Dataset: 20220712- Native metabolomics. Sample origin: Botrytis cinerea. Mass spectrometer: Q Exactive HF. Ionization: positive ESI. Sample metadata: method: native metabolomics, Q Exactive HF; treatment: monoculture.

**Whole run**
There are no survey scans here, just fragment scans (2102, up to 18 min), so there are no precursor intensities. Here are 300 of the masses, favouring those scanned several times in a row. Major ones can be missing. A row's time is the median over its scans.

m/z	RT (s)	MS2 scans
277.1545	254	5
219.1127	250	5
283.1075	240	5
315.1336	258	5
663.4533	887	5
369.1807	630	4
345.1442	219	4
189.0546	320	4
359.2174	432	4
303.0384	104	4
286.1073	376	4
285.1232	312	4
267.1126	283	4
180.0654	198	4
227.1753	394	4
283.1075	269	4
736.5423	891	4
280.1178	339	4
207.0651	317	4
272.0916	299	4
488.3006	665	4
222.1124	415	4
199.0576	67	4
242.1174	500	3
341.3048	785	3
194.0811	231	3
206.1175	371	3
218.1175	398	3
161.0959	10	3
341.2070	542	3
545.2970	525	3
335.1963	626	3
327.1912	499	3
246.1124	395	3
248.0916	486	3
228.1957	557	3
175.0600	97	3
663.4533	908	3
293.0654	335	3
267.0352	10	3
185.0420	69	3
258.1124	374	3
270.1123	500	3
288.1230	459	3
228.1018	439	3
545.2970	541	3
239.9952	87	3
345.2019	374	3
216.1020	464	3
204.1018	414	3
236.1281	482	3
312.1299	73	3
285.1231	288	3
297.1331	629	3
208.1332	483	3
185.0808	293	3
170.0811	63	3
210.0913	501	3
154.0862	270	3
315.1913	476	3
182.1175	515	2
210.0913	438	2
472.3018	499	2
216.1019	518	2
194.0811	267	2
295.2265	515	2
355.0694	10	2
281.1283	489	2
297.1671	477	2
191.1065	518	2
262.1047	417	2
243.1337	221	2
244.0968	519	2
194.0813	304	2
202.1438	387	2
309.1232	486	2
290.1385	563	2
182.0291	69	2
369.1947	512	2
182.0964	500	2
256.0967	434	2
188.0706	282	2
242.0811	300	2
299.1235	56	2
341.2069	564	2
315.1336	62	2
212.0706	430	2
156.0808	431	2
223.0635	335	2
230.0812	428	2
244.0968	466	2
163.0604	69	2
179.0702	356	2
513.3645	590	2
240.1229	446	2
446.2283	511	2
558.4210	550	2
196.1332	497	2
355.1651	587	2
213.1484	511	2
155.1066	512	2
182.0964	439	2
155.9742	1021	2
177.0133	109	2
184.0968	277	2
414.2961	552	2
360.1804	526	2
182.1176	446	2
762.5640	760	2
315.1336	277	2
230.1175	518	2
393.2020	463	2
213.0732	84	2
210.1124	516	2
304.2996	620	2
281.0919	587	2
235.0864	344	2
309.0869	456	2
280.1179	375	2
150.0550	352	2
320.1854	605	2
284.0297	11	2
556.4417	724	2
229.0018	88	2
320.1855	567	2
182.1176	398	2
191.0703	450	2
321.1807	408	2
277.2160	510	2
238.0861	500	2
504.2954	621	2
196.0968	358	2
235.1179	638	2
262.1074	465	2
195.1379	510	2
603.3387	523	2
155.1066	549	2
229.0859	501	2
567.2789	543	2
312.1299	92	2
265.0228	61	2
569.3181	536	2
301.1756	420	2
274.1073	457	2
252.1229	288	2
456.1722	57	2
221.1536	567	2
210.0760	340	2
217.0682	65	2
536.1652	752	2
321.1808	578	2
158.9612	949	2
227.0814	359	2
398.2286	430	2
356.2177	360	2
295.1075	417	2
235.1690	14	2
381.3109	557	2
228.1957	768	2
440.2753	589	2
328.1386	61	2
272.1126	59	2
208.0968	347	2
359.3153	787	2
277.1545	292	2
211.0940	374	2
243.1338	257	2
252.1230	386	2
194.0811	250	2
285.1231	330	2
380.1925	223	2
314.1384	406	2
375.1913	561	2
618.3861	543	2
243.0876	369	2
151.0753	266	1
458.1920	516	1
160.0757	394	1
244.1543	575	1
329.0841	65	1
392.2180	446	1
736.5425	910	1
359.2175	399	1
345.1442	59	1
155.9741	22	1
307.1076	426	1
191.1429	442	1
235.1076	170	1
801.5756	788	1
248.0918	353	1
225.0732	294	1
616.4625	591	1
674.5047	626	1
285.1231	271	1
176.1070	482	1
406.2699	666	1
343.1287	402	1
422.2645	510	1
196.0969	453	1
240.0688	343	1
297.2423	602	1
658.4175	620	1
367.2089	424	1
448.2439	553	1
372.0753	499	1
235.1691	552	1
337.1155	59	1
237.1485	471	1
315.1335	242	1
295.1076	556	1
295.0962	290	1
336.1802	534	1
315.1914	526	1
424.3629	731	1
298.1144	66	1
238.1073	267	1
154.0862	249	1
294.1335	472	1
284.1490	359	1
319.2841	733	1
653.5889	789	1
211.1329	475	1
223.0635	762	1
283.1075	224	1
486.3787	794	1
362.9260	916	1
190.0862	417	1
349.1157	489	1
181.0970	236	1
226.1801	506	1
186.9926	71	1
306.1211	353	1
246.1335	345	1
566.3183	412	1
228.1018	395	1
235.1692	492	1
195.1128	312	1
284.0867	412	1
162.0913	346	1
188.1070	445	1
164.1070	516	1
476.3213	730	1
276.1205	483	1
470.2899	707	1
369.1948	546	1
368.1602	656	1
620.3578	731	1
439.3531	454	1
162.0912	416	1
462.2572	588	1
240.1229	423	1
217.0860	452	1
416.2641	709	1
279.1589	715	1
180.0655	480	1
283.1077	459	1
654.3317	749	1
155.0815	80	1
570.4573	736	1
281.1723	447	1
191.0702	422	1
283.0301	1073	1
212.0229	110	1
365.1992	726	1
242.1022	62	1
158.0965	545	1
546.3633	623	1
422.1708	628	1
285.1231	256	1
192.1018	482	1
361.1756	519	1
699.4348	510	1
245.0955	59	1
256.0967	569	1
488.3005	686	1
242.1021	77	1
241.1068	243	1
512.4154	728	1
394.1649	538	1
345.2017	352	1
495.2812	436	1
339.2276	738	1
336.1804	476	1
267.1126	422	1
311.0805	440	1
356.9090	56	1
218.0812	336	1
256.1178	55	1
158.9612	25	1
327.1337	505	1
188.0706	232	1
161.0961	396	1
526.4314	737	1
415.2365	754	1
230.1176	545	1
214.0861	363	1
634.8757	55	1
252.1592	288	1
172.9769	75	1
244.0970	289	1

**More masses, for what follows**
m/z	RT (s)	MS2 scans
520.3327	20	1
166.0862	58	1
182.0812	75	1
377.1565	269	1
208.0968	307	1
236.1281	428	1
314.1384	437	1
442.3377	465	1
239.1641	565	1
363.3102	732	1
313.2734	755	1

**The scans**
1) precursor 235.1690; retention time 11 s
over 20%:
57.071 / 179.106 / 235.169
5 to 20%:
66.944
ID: [M+H]+ of C15H22O2; probably 3,5-Ditert-butyl-4-hydroxybenzaldehyde, CC(C)(C)c1cc(C=O)cc(C(C)(C)C)c1O or a near isomer.
Possible structures for C15H22O2 [M+H]+ (probability): 3,5-Ditert-butyl-4-hydroxybenzaldehyde, CC(C)(C)c1cc(C=O)cc(C(C)(C)C)c1O, p=0.48 | 3,5-Di-tert-butylsalicylaldehyde, CC(C)(C)c1cc(C=O)c(O)c(C(C)(C)C)c1, p=0.12 | not listed, p=0.40
Peak formulas, by exact mass: 235.169 C15H23O2+ (precursor) | 179.106 C11H15O2+ loss of C4H8 | 57.071 C4H9+

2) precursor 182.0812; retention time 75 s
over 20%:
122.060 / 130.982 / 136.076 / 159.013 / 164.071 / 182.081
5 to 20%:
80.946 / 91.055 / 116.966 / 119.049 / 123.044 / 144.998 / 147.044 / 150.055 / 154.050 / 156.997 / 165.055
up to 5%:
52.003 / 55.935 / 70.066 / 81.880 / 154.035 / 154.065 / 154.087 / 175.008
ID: [M+H]+ of C9H11NO3, probably Tyrosine, NC(Cc1ccc(O)cc1)C(=O)O. Class: Carboxylic acids and derivatives.
Possible structures for C9H11NO3 [M+H]+ (probability): Tyrosine, NC(Cc1ccc(O)cc1)C(=O)O, p=0.83 | not listed, p=0.17
Peak formulas, by exact mass: 182.081 C9H12NO3+ (precursor) | 165.055 C9H9O3+ loss of NH3 | 164.071 C9H10NO2+ loss of H2O | 154.087 C8H12NO2+ loss of CO | 154.050 C7H8NO3+ loss of C2H4 | 150.055 C8H8NO2+ loss of CH4O | 147.044 C9H7O2+ loss of H2O + NH3 | 136.076 C8H10NO+ tyrosine immonium | 123.044 C7H7O2+ loss of C2H5NO | 122.060 C7H8NO+ loss of C2H4O2 | 119.049 C8H7O+ loss of CH5NO2 | 91.055 C7H7+ benzyl/tropylium

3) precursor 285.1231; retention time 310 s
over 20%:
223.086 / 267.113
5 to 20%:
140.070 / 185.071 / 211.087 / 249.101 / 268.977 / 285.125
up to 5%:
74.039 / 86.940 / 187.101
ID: [M+H]+ of C16H16N2O3; a weak lead is Fusarindole D, O=C(CCC(O)CO)c1nccc2c1[nH]c1ccccc12 or something close to it. Class: Harmala alkaloids.
Possible structures for C16H16N2O3 [M+H]+ (probability): Fusarindole D, O=C(CCC(O)CO)c1nccc2c1[nH]c1ccccc12, p=0.31 | Fusarindole E, O=C(c1nccc2c1[nH]c1ccccc12)C(O)CCCO, p=0.08 | CC(O)C(O)CC(=O)c1nccc2c1[nH]c1ccccc12 (in silico), p=0.03 | not listed, p=0.58
Peak formulas, by exact mass: 285.125 C16H17N2O3+ (precursor) | 267.113 C16H15N2O2+ loss of H2O | 223.086 C14H11N2O+ loss of C2H6O2 | 211.087 C13H11N2O+ loss of C3H6O2 | 185.071 C11H9N2O+ | 140.070 C7H10NO2+

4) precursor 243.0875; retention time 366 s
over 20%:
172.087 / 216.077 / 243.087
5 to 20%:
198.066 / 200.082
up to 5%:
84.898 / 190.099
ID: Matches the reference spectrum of lumichrome. Formula C12H10N4O2, ion [M+H]+, structure Cc1cc2nc3nc(O)nc(O)c3nc2cc1C. Belongs to Pteridines and derivatives.
Peak formulas, by exact mass: 243.087 C12H11N4O2+ (precursor) | 216.077 C11H10N3O2+ loss of HCN | 200.082 C11H10N3O+ loss of HNCO | 198.066 C11H8N3O+ loss of CH3NO | 172.087 C10H10N3+ loss of C2HNO2

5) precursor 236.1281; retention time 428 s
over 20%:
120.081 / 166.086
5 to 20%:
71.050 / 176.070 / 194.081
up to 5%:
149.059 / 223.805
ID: C13H17NO3, seen as [M+H]+. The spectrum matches Phe-C4:0, C(=O)(O)C(Cc1ccccc1)NC(=O)CCC (MSI level 2). Stereochemistry is not determined.
Peak formulas, by exact mass: 166.086 C9H12NO2+ (piece *NC(Cc1ccccc1)C(=O)O) | 149.059 C9H9O2+ (piece *C(Cc1ccccc1)C(=O)O) | 120.081 C8H10N+ phenylalanine immonium | 71.050 C4H7O+ (piece *C(=O)CCC)

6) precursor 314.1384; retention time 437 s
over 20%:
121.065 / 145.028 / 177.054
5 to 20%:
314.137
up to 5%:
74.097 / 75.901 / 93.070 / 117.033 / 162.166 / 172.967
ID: Neutral formula C18H19NO4 ([M+H]+); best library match feruloyltyramine, SMILES COc1cc(C=CC(=O)NCCc2ccc(O)cc2)ccc1O. Stereochemistry is not determined. Class: Benzenoids / Phenols.
Peak formulas, by exact mass: 314.137 C18H20NO4+ (precursor) | 177.054 C10H9O3+ feruloyl acylium | 145.028 C9H5O2+ | 121.065 C8H9O+ (piece *CCc1ccc(O)cc1) | 117.033 C8H5O+ | 93.070 C7H9+

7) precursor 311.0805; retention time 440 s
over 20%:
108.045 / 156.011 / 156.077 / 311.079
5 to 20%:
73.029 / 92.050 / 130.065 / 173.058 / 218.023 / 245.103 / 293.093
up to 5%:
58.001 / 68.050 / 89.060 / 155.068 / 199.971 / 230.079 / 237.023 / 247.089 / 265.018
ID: [M+H]+ of Sulfadimethoxine (C12H14N4O4S); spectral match. c1c(NS(=O)(=O)c2ccc(N)cc2)nc(OC)nc1OC. Compound class: Benzene and substituted derivatives.
Peak formulas, by exact mass: 311.079 C12H15N4O4S+ (precursor) | 245.103 C12H13N4O2+ loss of H2O2S | 218.023 C6H8N3O4S+ (piece *S(=O)(=O)Nc1cc(OC)nc(OC)n1) | 156.077 C6H10N3O2+ (piece *Nc1cc(OC)nc(OC)n1) | 156.011 C6H6NO2S+ (piece *S(=O)(=O)c1ccc(N)cc1) | 108.045 C6H6NO+ | 92.050 C6H6N+ (piece *c1ccc(N)cc1)

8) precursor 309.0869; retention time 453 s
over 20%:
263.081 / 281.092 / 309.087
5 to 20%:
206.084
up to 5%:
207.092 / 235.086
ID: [M+H]+ of C17H12N2O4, probably Flazin, O=C(O)c1cc2c([nH]c3ccccc32)c(-c2ccc(CO)o2)n1.
Possible structures for C17H12N2O4 [M+H]+ (probability): Flazin, O=C(O)c1cc2c([nH]c3ccccc32)c(-c2ccc(CO)o2)n1, p=0.76 | not listed, p=0.24
Peak formulas, by exact mass: 309.087 C17H13N2O4+ (precursor) | 281.092 C16H13N2O3+ loss of CO | 263.081 C16H11N2O2+ loss of CH2O2

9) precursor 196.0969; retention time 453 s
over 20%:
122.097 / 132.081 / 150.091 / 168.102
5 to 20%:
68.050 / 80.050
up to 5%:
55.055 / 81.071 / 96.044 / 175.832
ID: Tentatively 2-(2-formylpyrrol-1-yl)-3-methylbutanoic acid, CC(C)C(C(=O)O)n1cccc1C=O (C10H13NO3, [M+H]+).
Possible structures for C10H13NO3 [M+H]+ (probability): 2-(2-formylpyrrol-1-yl)-3-methylbutanoic acid, CC(C)C(C(=O)O)n1cccc1C=O, p=0.56 | 5-formyl-4-(2-methylpropyl)-1H-pyrrole-3-carboxylic acid, CC(C)Cc1c(C(=O)O)c[nH]c1C=O, p=0.04 | 3-tert-butyl-4-formyl-1H-pyrrole-2-carboxylic acid, CC(C)(C)c1c(C=O)c[nH]c1C(=O)O, p=0.03 | not listed, p=0.37
Peak formulas, by exact mass: 168.102 C9H14NO2+ loss of CO | 150.091 C9H12NO+ loss of CH2O2 | 132.081 C9H10N+ loss of CH2O2 + H2O | 122.097 C8H12N+ loss of C2H2O3 | 80.050 C5H6N+ | 68.050 C4H6N+

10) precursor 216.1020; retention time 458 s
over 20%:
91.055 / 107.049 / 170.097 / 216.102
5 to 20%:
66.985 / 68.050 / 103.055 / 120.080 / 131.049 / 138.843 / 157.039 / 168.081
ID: [M+H]+, C13H13NO2, O=C(O)C(Cc1ccccc1)n1cccc1, 3-phenyl-2-pyrrolylpropanoic acid [level 2]. Belongs to Phenylpropanoic acids.
Peak formulas, by exact mass: 216.102 C13H14NO2+ (precursor) | 170.097 C12H12N+ loss of CH2O2 | 168.081 C12H10N+ loss of CH4O2 | 131.049 C9H7O+ loss of C4H7NO | 107.049 C7H7O+ | 103.055 C8H7+ | 91.055 C7H7+ benzyl/tropylium | 68.050 C4H6N+ (piece *n1cccc1)

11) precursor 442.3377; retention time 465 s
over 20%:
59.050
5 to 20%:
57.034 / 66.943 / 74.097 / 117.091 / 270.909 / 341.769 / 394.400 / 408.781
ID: Tentatively PPG (7), CC(O)COC(C)COC(C)COC(C)COC(C)COC(C)COC(C)CO (C21H44O8, [M+NH4]+). Class: Organooxygen compounds.
Possible structures for C21H44O8 [M+NH4]+ (probability): PPG (7), CC(O)COC(C)COC(C)COC(C)COC(C)COC(C)COC(C)CO, p=0.62 | not listed, p=0.38
Peak formulas, by exact mass: 117.091 C6H13O2+ | 59.050 C3H7O+ | 57.034 C3H5O+

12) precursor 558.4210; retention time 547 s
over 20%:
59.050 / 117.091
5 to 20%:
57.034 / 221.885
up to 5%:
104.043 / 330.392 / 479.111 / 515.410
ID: C27H56O10, seen as [M+NH4]+; assigned to PPG (9), CC(O)COC(C)COC(C)COC(C)COC(C)COC(C)COC(C)COC(C)COC(C)CO. Class: Organooxygen compounds.
Possible structures for C27H56O10 [M+NH4]+ (probability): PPG (9), CC(O)COC(C)COC(C)COC(C)COC(C)COC(C)COC(C)COC(C)COC(C)CO, p=0.95 | not listed, p=0.05
Peak formulas, by exact mass: 117.091 C6H13O2+ | 59.050 C3H7O+ | 57.034 C3H5O+

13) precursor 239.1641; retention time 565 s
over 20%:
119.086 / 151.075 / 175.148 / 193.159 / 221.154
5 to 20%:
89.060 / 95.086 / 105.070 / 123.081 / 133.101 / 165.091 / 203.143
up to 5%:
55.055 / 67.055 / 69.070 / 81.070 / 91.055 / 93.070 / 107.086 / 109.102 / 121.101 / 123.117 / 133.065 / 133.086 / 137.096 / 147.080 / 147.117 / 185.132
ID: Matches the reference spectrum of 3,4-Dimethyl-5-pentyl-2-furanpropanoic acid. Formula C14H22O3, ion [M+H]+, structure CCCCCc1oc(CCC(=O)O)c(C)c1C. (Fatty Acyls).
Peak formulas, by exact mass: 221.154 C14H21O2+ loss of H2O | 203.143 C14H19O+ loss of 2 H2O | 193.159 C13H21O+ loss of CH2O2 | 175.148 C13H19+ loss of CH2O2 + H2O | 165.091 C10H13O2+ loss of C4H10O | 151.075 C9H11O2+ loss of C5H12O | 147.117 C11H15+ loss of C3H8O3 | 137.096 C9H13O+ | 133.101 C10H13+ | 123.117 C9H15+ | 123.081 C8H11O+ | 119.086 C9H11+ | 109.102 C8H13+ | 107.086 C8H11+ | 105.070 C8H9+ | 95.086 C7H11+ | 93.070 C7H9+ | 91.055 C7H7+ | 81.070 C6H9+ | 69.070 C5H9+ | 67.055 C5H7+

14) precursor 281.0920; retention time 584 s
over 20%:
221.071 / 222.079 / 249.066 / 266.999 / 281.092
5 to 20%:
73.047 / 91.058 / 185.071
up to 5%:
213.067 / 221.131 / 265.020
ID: [M+H]+ of C16H12N2O3, probably methyl (E)-4-oxo-4-(9H-pyrido[3,4-b]indol-1-yl)but-2-enoate, COC(=O)C=CC(=O)c1nccc2c1[nH]c1ccccc12. Class: Harmala alkaloids.
Possible structures for C16H12N2O3 [M+H]+ (probability): methyl (E)-4-oxo-4-(9H-pyrido[3,4-b]indol-1-yl)but-2-enoate, COC(=O)C=CC(=O)c1nccc2c1[nH]c1ccccc12, p=0.71 | not listed, p=0.29
Peak formulas, by exact mass: 281.092 C16H13N2O3+ (precursor) | 249.066 C15H9N2O2+ loss of CH4O | 222.079 C14H10N2O+• | 221.071 C14H9N2O+ (piece *C=CC(=O)c1nccc2c1[nH]c1ccccc12) | 185.071 C11H9N2O+ loss of C5H4O2

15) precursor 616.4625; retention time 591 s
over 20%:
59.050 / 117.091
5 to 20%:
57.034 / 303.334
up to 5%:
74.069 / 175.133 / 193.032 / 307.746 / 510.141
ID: [M+NH4]+ of C30H62O11, probably PPG (10), CC(O)COC(C)COC(C)COC(C)COC(C)COC(C)COC(C)COC(C)COC(C)COC(C)CO. Class: Organooxygen compounds.
Possible structures for C30H62O11 [M+NH4]+ (probability): PPG (10), CC(O)COC(C)COC(C)COC(C)COC(C)COC(C)COC(C)COC(C)COC(C)COC(C)CO, p=0.80 | CC(O)COC(C)COC(C)COC(C)COC(C)COCC(C)OCC(C)OCC(C)OCC(C)OCC(C)O, p=0.06 | not listed, p=0.14
Peak formulas, by exact mass: 175.133 C9H19O3+ | 117.091 C6H13O2+ | 59.050 C3H7O+ | 57.034 C3H5O+

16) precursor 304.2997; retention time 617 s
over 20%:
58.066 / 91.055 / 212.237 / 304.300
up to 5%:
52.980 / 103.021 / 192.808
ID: [M]+ of C21H38N: Benzododecinium, CCCCCCCCCCCC[N+](C)(C)Cc1ccccc1, or an isomer much like it. Class: Benzene and substituted derivatives.
Peak formulas, by exact mass: 304.300 C21H38N+ (precursor) | 212.237 C14H30N+ loss of C7H8 | 91.055 C7H7+ | 58.066 C3H8N+

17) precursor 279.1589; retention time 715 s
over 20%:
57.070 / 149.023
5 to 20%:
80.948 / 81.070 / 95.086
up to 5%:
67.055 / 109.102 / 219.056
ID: [M+H]+ of C16H22O4; a weak lead is Dibutyl phthalate, CCCCOC(=O)c1ccccc1C(=O)OCCCC or something close to it. Class: Benzene and substituted derivatives.
Peak formulas, by exact mass: 149.023 C8H5O3+ | 95.086 C7H11+ | 81.070 C6H9+ | 57.070 C4H9+

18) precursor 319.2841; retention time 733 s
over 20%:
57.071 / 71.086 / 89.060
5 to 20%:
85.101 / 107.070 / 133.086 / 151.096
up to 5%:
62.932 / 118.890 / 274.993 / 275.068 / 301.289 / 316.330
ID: Putatively Triethylene Glycol Monododecyl Ether (C18H38O4, [M+H]+): CCCCCCCCCCCCOCCOCCOCCO Chain, branch and double-bond positions are not determined.
Peak formulas, by exact mass: 151.096 C6H15O4+ | 107.070 C4H11O3+ | 85.101 C6H13+ | 71.086 C5H11+ | 57.071 C4H9+

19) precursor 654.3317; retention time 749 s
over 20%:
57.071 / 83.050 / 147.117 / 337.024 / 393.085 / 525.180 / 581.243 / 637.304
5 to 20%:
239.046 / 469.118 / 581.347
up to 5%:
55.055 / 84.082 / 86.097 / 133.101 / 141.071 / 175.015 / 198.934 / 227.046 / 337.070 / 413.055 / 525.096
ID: [M+NH4]+ of C33H50O8P2, probably CC(C)(C)c1ccc(OP2(=O)OCC3(CO2)COP(=O)(Oc2ccc(C(C)(C)C)cc2C(C)(C)C)OC3)c(C(C)(C)C)c1.
Possible structures for C33H50O8P2 [M+NH4]+ (probability): CC(C)(C)c1ccc(OP2(=O)OCC3(CO2)COP(=O)(Oc2ccc(C(C)(C)C)cc2C(C)(C)C)OC3)c(C(C)(C)C)c1, p=0.70 | not listed, p=0.30
Peak formulas, by exact mass: 581.243 C29H43O8P2+ loss of C4H11N | 525.180 C25H35O8P2+ | 469.118 C21H27O8P2+ | 337.024 C11H15O8P2+ | 239.046 C11H12O4P+ | 175.015 C6H8O4P+ | 147.117 C11H15+ | 83.050 C5H7O+ | 57.071 C4H9+ (piece *C(C)(C)C)

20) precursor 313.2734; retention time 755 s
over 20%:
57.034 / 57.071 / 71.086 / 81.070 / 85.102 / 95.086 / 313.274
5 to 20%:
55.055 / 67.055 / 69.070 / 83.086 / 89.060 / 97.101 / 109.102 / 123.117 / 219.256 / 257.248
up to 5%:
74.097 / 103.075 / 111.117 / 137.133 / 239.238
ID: Likely the lipid MG 16:0 (C19H38O4, [M+H-H2O]+).
Peak formulas, by exact mass: 313.274 C19H37O3+ (precursor) | 257.248 C16H33O2+ loss of C3H4O | 123.117 C9H15+ | 109.102 C8H13+ | 103.075 C5H11O2+ | 97.101 C7H13+ | 95.086 C7H11+ | 85.102 C6H13+ | 83.086 C6H11+ | 81.070 C6H9+ | 71.086 C5H11+ | 69.070 C5H9+ | 67.055 C5H7+ | 57.071 C4H9+ | 57.034 C3H5O+ | 55.055 C4H7+

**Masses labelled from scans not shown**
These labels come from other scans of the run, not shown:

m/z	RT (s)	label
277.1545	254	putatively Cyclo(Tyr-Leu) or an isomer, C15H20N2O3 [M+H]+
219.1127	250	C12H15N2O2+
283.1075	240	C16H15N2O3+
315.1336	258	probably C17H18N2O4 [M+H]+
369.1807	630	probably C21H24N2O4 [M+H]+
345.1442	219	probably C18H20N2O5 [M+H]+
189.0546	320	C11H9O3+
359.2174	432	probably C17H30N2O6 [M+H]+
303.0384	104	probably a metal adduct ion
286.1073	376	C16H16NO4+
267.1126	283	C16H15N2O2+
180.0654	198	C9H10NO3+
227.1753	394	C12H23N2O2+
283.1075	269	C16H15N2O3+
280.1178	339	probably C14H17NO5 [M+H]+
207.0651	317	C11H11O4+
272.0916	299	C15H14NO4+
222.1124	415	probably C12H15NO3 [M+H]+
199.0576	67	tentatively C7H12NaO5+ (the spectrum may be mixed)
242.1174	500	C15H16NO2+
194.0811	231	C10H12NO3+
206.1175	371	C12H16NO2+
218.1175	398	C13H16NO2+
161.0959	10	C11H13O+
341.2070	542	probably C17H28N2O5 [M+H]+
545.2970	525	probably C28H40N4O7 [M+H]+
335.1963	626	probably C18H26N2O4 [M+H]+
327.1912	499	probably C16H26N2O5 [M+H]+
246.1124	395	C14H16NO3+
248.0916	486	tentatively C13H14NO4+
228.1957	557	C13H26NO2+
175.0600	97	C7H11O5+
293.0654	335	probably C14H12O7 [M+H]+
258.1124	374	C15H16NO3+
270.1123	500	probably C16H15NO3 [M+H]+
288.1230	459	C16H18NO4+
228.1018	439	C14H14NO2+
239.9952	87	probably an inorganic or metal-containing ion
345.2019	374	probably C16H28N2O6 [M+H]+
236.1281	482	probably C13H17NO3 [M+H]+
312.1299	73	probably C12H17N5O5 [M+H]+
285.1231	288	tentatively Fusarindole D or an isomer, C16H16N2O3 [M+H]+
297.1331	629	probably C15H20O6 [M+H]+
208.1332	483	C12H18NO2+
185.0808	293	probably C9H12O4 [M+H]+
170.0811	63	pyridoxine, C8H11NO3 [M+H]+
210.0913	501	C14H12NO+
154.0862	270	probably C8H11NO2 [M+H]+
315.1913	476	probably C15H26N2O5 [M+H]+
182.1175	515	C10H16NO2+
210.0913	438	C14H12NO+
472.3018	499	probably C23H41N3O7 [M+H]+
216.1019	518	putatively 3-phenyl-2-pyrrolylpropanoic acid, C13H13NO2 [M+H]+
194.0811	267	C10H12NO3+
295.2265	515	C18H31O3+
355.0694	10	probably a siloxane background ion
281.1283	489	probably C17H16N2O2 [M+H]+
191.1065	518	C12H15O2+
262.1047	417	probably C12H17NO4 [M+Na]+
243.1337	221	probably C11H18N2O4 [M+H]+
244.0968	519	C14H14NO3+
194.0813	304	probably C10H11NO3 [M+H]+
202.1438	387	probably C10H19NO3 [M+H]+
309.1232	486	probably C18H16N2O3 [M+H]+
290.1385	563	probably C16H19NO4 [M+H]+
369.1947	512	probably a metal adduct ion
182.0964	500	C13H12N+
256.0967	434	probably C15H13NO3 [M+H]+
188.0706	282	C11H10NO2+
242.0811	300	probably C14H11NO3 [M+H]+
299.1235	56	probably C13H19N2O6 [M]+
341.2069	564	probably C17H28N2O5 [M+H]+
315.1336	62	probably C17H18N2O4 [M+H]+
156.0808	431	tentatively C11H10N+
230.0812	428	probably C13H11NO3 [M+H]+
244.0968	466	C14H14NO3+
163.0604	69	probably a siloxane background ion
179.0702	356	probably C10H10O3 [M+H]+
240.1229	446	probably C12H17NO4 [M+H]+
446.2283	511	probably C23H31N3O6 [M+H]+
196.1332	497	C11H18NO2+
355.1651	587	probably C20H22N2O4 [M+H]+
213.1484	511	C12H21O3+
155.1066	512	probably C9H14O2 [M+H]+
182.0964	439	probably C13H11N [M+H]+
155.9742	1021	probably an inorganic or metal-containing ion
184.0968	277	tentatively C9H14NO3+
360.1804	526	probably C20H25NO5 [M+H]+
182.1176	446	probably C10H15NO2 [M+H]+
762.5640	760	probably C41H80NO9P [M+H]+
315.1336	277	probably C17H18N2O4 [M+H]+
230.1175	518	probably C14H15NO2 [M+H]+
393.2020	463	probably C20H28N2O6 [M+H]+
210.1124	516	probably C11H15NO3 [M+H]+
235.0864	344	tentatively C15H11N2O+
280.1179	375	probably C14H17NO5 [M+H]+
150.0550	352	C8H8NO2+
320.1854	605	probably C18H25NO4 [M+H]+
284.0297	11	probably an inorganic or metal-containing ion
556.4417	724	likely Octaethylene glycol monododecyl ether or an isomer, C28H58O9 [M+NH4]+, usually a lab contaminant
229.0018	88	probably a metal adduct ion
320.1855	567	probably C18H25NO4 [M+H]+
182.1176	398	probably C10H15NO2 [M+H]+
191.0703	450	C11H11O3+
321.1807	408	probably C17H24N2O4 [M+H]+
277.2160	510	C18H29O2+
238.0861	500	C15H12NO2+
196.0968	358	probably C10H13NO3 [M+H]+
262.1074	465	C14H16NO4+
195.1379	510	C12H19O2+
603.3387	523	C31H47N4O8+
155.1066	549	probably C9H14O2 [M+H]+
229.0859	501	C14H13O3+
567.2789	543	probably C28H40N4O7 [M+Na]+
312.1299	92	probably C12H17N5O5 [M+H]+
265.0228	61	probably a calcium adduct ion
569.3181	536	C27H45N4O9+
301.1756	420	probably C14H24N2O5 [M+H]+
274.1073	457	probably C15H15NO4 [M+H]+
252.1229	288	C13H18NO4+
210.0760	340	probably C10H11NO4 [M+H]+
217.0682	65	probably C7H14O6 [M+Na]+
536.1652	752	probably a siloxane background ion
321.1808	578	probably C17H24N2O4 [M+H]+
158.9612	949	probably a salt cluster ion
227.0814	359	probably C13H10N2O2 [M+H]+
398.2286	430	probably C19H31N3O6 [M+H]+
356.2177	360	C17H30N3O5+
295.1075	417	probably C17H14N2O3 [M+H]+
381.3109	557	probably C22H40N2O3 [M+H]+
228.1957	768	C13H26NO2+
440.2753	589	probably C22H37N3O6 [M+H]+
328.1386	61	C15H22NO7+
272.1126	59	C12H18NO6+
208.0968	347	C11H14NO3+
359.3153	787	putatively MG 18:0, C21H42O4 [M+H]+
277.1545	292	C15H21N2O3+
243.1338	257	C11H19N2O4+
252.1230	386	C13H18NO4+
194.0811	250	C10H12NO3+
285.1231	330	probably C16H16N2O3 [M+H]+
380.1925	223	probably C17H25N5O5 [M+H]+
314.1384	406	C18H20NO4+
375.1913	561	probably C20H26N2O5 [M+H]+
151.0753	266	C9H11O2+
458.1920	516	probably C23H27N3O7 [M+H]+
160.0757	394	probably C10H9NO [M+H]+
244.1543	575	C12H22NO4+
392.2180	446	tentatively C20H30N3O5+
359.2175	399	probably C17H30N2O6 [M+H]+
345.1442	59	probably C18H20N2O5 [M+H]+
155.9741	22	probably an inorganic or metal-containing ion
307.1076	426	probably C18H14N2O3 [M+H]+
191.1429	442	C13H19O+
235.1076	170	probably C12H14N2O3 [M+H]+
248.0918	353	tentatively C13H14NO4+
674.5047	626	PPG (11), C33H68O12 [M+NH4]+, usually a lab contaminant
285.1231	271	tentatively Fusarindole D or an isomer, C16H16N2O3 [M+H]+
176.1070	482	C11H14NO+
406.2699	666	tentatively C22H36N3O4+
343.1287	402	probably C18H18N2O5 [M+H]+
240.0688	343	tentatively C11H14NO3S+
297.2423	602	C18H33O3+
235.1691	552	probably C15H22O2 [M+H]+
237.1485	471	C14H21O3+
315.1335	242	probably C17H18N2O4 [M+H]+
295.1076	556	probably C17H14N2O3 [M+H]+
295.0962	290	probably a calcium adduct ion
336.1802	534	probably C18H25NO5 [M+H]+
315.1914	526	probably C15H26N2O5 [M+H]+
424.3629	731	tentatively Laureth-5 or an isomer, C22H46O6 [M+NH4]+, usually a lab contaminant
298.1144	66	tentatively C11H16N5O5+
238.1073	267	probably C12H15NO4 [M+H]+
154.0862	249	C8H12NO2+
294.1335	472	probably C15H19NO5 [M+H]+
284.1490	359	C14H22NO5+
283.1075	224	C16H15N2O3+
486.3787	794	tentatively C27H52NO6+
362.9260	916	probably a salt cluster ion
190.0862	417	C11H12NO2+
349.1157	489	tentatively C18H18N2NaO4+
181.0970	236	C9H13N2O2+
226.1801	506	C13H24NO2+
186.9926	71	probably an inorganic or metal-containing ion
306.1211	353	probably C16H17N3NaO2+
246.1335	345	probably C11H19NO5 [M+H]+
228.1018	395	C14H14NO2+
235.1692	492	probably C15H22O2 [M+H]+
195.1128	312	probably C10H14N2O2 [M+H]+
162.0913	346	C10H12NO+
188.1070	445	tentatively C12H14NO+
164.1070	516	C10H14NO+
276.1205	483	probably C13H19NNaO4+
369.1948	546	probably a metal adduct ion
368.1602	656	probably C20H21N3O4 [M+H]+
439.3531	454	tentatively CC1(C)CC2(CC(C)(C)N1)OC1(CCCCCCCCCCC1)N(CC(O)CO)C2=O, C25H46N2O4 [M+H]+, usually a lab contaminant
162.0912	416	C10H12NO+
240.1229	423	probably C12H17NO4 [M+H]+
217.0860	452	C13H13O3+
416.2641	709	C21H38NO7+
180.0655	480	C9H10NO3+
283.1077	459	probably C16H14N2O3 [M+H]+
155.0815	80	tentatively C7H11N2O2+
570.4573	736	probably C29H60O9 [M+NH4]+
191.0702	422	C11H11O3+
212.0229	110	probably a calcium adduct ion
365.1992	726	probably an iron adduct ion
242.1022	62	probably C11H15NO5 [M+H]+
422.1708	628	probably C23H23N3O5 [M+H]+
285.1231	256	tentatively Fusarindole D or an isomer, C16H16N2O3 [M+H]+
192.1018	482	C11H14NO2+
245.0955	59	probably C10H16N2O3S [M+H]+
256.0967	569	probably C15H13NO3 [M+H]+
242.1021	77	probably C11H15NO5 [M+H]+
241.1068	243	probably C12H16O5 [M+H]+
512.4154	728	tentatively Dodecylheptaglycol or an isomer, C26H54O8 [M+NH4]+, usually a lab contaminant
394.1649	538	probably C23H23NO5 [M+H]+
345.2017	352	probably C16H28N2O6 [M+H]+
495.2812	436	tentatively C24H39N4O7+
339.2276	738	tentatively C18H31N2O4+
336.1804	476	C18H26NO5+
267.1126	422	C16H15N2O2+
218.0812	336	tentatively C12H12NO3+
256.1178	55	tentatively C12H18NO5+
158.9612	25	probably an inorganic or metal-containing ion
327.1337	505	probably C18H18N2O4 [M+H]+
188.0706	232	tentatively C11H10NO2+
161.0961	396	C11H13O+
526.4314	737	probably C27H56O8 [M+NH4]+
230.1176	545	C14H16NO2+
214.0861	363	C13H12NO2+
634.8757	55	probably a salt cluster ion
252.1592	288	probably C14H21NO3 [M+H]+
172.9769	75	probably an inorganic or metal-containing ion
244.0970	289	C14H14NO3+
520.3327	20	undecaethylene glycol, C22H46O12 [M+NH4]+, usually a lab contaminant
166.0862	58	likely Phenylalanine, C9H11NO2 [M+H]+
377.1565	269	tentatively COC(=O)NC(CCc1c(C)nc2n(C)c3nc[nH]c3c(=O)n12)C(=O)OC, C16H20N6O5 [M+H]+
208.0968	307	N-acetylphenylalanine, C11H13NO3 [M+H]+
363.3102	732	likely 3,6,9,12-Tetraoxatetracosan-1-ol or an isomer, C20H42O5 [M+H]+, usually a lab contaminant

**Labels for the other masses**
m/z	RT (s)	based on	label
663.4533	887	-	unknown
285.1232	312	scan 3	tentatively Fusarindole D or an isomer, C16H16N2O3 [M+H]+
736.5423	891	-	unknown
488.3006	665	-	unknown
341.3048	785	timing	probably [M+H-H2O]+ of the molecule that gives 359.3153 (putatively MG 18:0)
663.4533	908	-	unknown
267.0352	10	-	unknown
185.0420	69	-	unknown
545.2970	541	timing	probably [M+H]+ of the molecule that gives 567.2789 (C28H40N4O7)
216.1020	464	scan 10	putatively 3-phenyl-2-pyrrolylpropanoic acid, C13H13NO2 [M+H]+
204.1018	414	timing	probably [M+H-H2O]+ of the molecule that gives 222.1124 (C12H15NO3)
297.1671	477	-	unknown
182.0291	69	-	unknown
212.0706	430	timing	probably [M+H-H2O]+ of the molecule that gives 230.0812 (C13H11NO3)
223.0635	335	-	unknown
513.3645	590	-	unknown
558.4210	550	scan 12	PPG (9), C27H56O10 [M+NH4]+, usually a lab contaminant
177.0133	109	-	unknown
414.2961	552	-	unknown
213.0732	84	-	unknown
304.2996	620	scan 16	Benzododecinium or an isomer, C21H38N [M]+, usually a lab contaminant
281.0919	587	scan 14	likely methyl (E)-4-oxo-4-(9H-pyrido[3,4-b]indol-1-yl)but-2-enoate, C16H12N2O3 [M+H]+
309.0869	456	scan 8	likely Flazin, C17H12N2O4 [M+H]+
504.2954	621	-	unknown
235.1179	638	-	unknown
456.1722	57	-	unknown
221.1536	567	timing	probably [M+H-H2O]+ of the molecule that gives 239.1641 (putatively 3,4-Dimethyl-5-pentyl-2-furanpropanoic acid)
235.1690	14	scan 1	likely 3,5-Ditert-butyl-4-hydroxybenzaldehyde or an isomer, C15H22O2 [M+H]+, usually a lab contaminant
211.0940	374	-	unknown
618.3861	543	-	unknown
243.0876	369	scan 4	putatively lumichrome, C12H10N4O2 [M+H]+
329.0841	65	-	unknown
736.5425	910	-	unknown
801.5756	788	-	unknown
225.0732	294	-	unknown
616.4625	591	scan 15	likely PPG (10), C30H62O11 [M+NH4]+, usually a lab contaminant
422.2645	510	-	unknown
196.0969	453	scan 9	tentatively 2-(2-formylpyrrol-1-yl)-3-methylbutanoic acid, C10H13NO3 [M+H]+
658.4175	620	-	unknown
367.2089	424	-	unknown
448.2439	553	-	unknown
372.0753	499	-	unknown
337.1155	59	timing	probably [M+Na]+ of the molecule that gives 315.1336 (C17H18N2O4)
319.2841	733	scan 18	putatively Triethylene Glycol Monododecyl Ether or an isomer, C18H38O4 [M+H]+, usually a lab contaminant
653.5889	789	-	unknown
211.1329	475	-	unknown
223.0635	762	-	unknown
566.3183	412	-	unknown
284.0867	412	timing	probably [M+2Na-H]+ of the molecule that gives 262.1047 (C12H17NO4)
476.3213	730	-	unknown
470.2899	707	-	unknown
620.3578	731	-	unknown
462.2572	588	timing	probably [M+Na]+ of the molecule that gives 440.2753 (C22H37N3O6)
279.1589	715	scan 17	tentatively Dibutyl phthalate or an isomer, C16H22O4 [M+H]+, usually a lab contaminant
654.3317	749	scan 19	likely CC(C)(C)c1ccc(OP2(=O)OCC3(CO2)COP(=O)(Oc2ccc(C(C)(C)C)cc2C(C)(C)C)OC3)c(C(C)(C)C)c1, C33H50O8P2 [M+NH4]+, usually a lab contaminant
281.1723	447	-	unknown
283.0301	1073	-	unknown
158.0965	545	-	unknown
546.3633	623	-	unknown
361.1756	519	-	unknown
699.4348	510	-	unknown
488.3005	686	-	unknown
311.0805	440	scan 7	putatively Sulfadimethoxine, C12H14N4O4S [M+H]+, often an added standard
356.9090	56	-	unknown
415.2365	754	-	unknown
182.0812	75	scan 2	likely Tyrosine, C9H11NO3 [M+H]+
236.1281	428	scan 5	putatively Phe-C4:0, C13H17NO3 [M+H]+
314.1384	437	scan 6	putatively feruloyltyramine, C18H19NO4 [M+H]+
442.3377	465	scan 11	tentatively PPG (7), C21H44O8 [M+NH4]+, usually a lab contaminant
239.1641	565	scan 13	putatively 3,4-Dimethyl-5-pentyl-2-furanpropanoic acid, C14H22O3 [M+H]+
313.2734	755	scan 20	likely MG 16:0, C19H38O4 [M+H-H2O]+

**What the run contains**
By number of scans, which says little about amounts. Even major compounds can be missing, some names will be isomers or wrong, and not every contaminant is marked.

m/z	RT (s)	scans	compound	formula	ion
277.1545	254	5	putatively Cyclo(Tyr-Leu) or an isomer	C15H20N2O3	[M+H]+
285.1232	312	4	tentatively Fusarindole D or an isomer	C16H16N2O3	[M+H]+
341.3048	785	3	putatively MG 18:0	C21H42O4	probably [M+H-H2O]+
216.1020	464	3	putatively 3-phenyl-2-pyrrolylpropanoic acid	C13H13NO2	[M+H]+
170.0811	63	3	pyridoxine	C8H11NO3	[M+H]+
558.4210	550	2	PPG (9), usually a lab contaminant	C27H56O10	[M+NH4]+
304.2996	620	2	Benzododecinium or an isomer, usually a lab contaminant	C21H38N	[M]+
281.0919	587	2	likely methyl (E)-4-oxo-4-(9H-pyrido[3,4-b]indol-1-yl)but-2-enoate	C16H12N2O3	[M+H]+
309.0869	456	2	likely Flazin	C17H12N2O4	[M+H]+
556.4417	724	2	likely Octaethylene glycol monododecyl ether or an isomer, usually a lab contaminant	C28H58O9	[M+NH4]+
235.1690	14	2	likely 3,5-Ditert-butyl-4-hydroxybenzaldehyde or an isomer, usually a lab contaminant	C15H22O2	[M+H]+
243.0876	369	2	putatively lumichrome	C12H10N4O2	[M+H]+
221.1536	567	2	putatively 3,4-Dimethyl-5-pentyl-2-furanpropanoic acid	C14H22O3	probably [M+H-H2O]+
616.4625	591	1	likely PPG (10), usually a lab contaminant	C30H62O11	[M+NH4]+
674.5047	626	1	PPG (11), usually a lab contaminant	C33H68O12	[M+NH4]+
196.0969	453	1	tentatively 2-(2-formylpyrrol-1-yl)-3-methylbutanoic acid	C10H13NO3	[M+H]+
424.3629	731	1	tentatively Laureth-5 or an isomer, usually a lab contaminant	C22H46O6	[M+NH4]+
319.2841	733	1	putatively Triethylene Glycol Monododecyl Ether or an isomer, usually a lab contaminant	C18H38O4	[M+H]+
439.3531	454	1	tentatively CC1(C)CC2(CC(C)(C)N1)OC1(CCCCCCCCCCC1)N(CC(O)CO)C2=O, usually a lab contaminant	C25H46N2O4	[M+H]+
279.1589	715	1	tentatively Dibutyl phthalate or an isomer, usually a lab contaminant	C16H22O4	[M+H]+
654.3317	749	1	likely CC(C)(C)c1ccc(OP2(=O)OCC3(CO2)COP(=O)(Oc2ccc(C(C)(C)C)cc2C(C)(C)C)OC3)c(C(C)(C)C)c1, usually a lab contaminant	C33H50O8P2	[M+NH4]+
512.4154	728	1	tentatively Dodecylheptaglycol or an isomer, usually a lab contaminant	C26H54O8	[M+NH4]+
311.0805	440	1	putatively Sulfadimethoxine, often an added standard	C12H14N4O4S	[M+H]+
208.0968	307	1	N-acetylphenylalanine	C11H13NO3	[M+H]+
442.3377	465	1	tentatively PPG (7), usually a lab contaminant	C21H44O8	[M+NH4]+
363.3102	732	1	likely 3,6,9,12-Tetraoxatetracosan-1-ol or an isomer, usually a lab contaminant	C20H42O5	[M+H]+
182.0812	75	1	likely Tyrosine	C9H11NO3	[M+H]+
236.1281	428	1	putatively Phe-C4:0	C13H17NO3	[M+H]+
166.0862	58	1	likely Phenylalanine	C9H11NO2	[M+H]+
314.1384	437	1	putatively feruloyltyramine	C18H19NO4	[M+H]+
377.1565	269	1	tentatively COC(=O)NC(CCc1c(C)nc2n(C)c3nc[nH]c3c(=O)n12)C(=O)OC	C16H20N6O5	[M+H]+
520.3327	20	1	undecaethylene glycol, usually a lab contaminant	C22H46O12	[M+NH4]+
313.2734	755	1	likely MG 16:0	C19H38O4	[M+H-H2O]+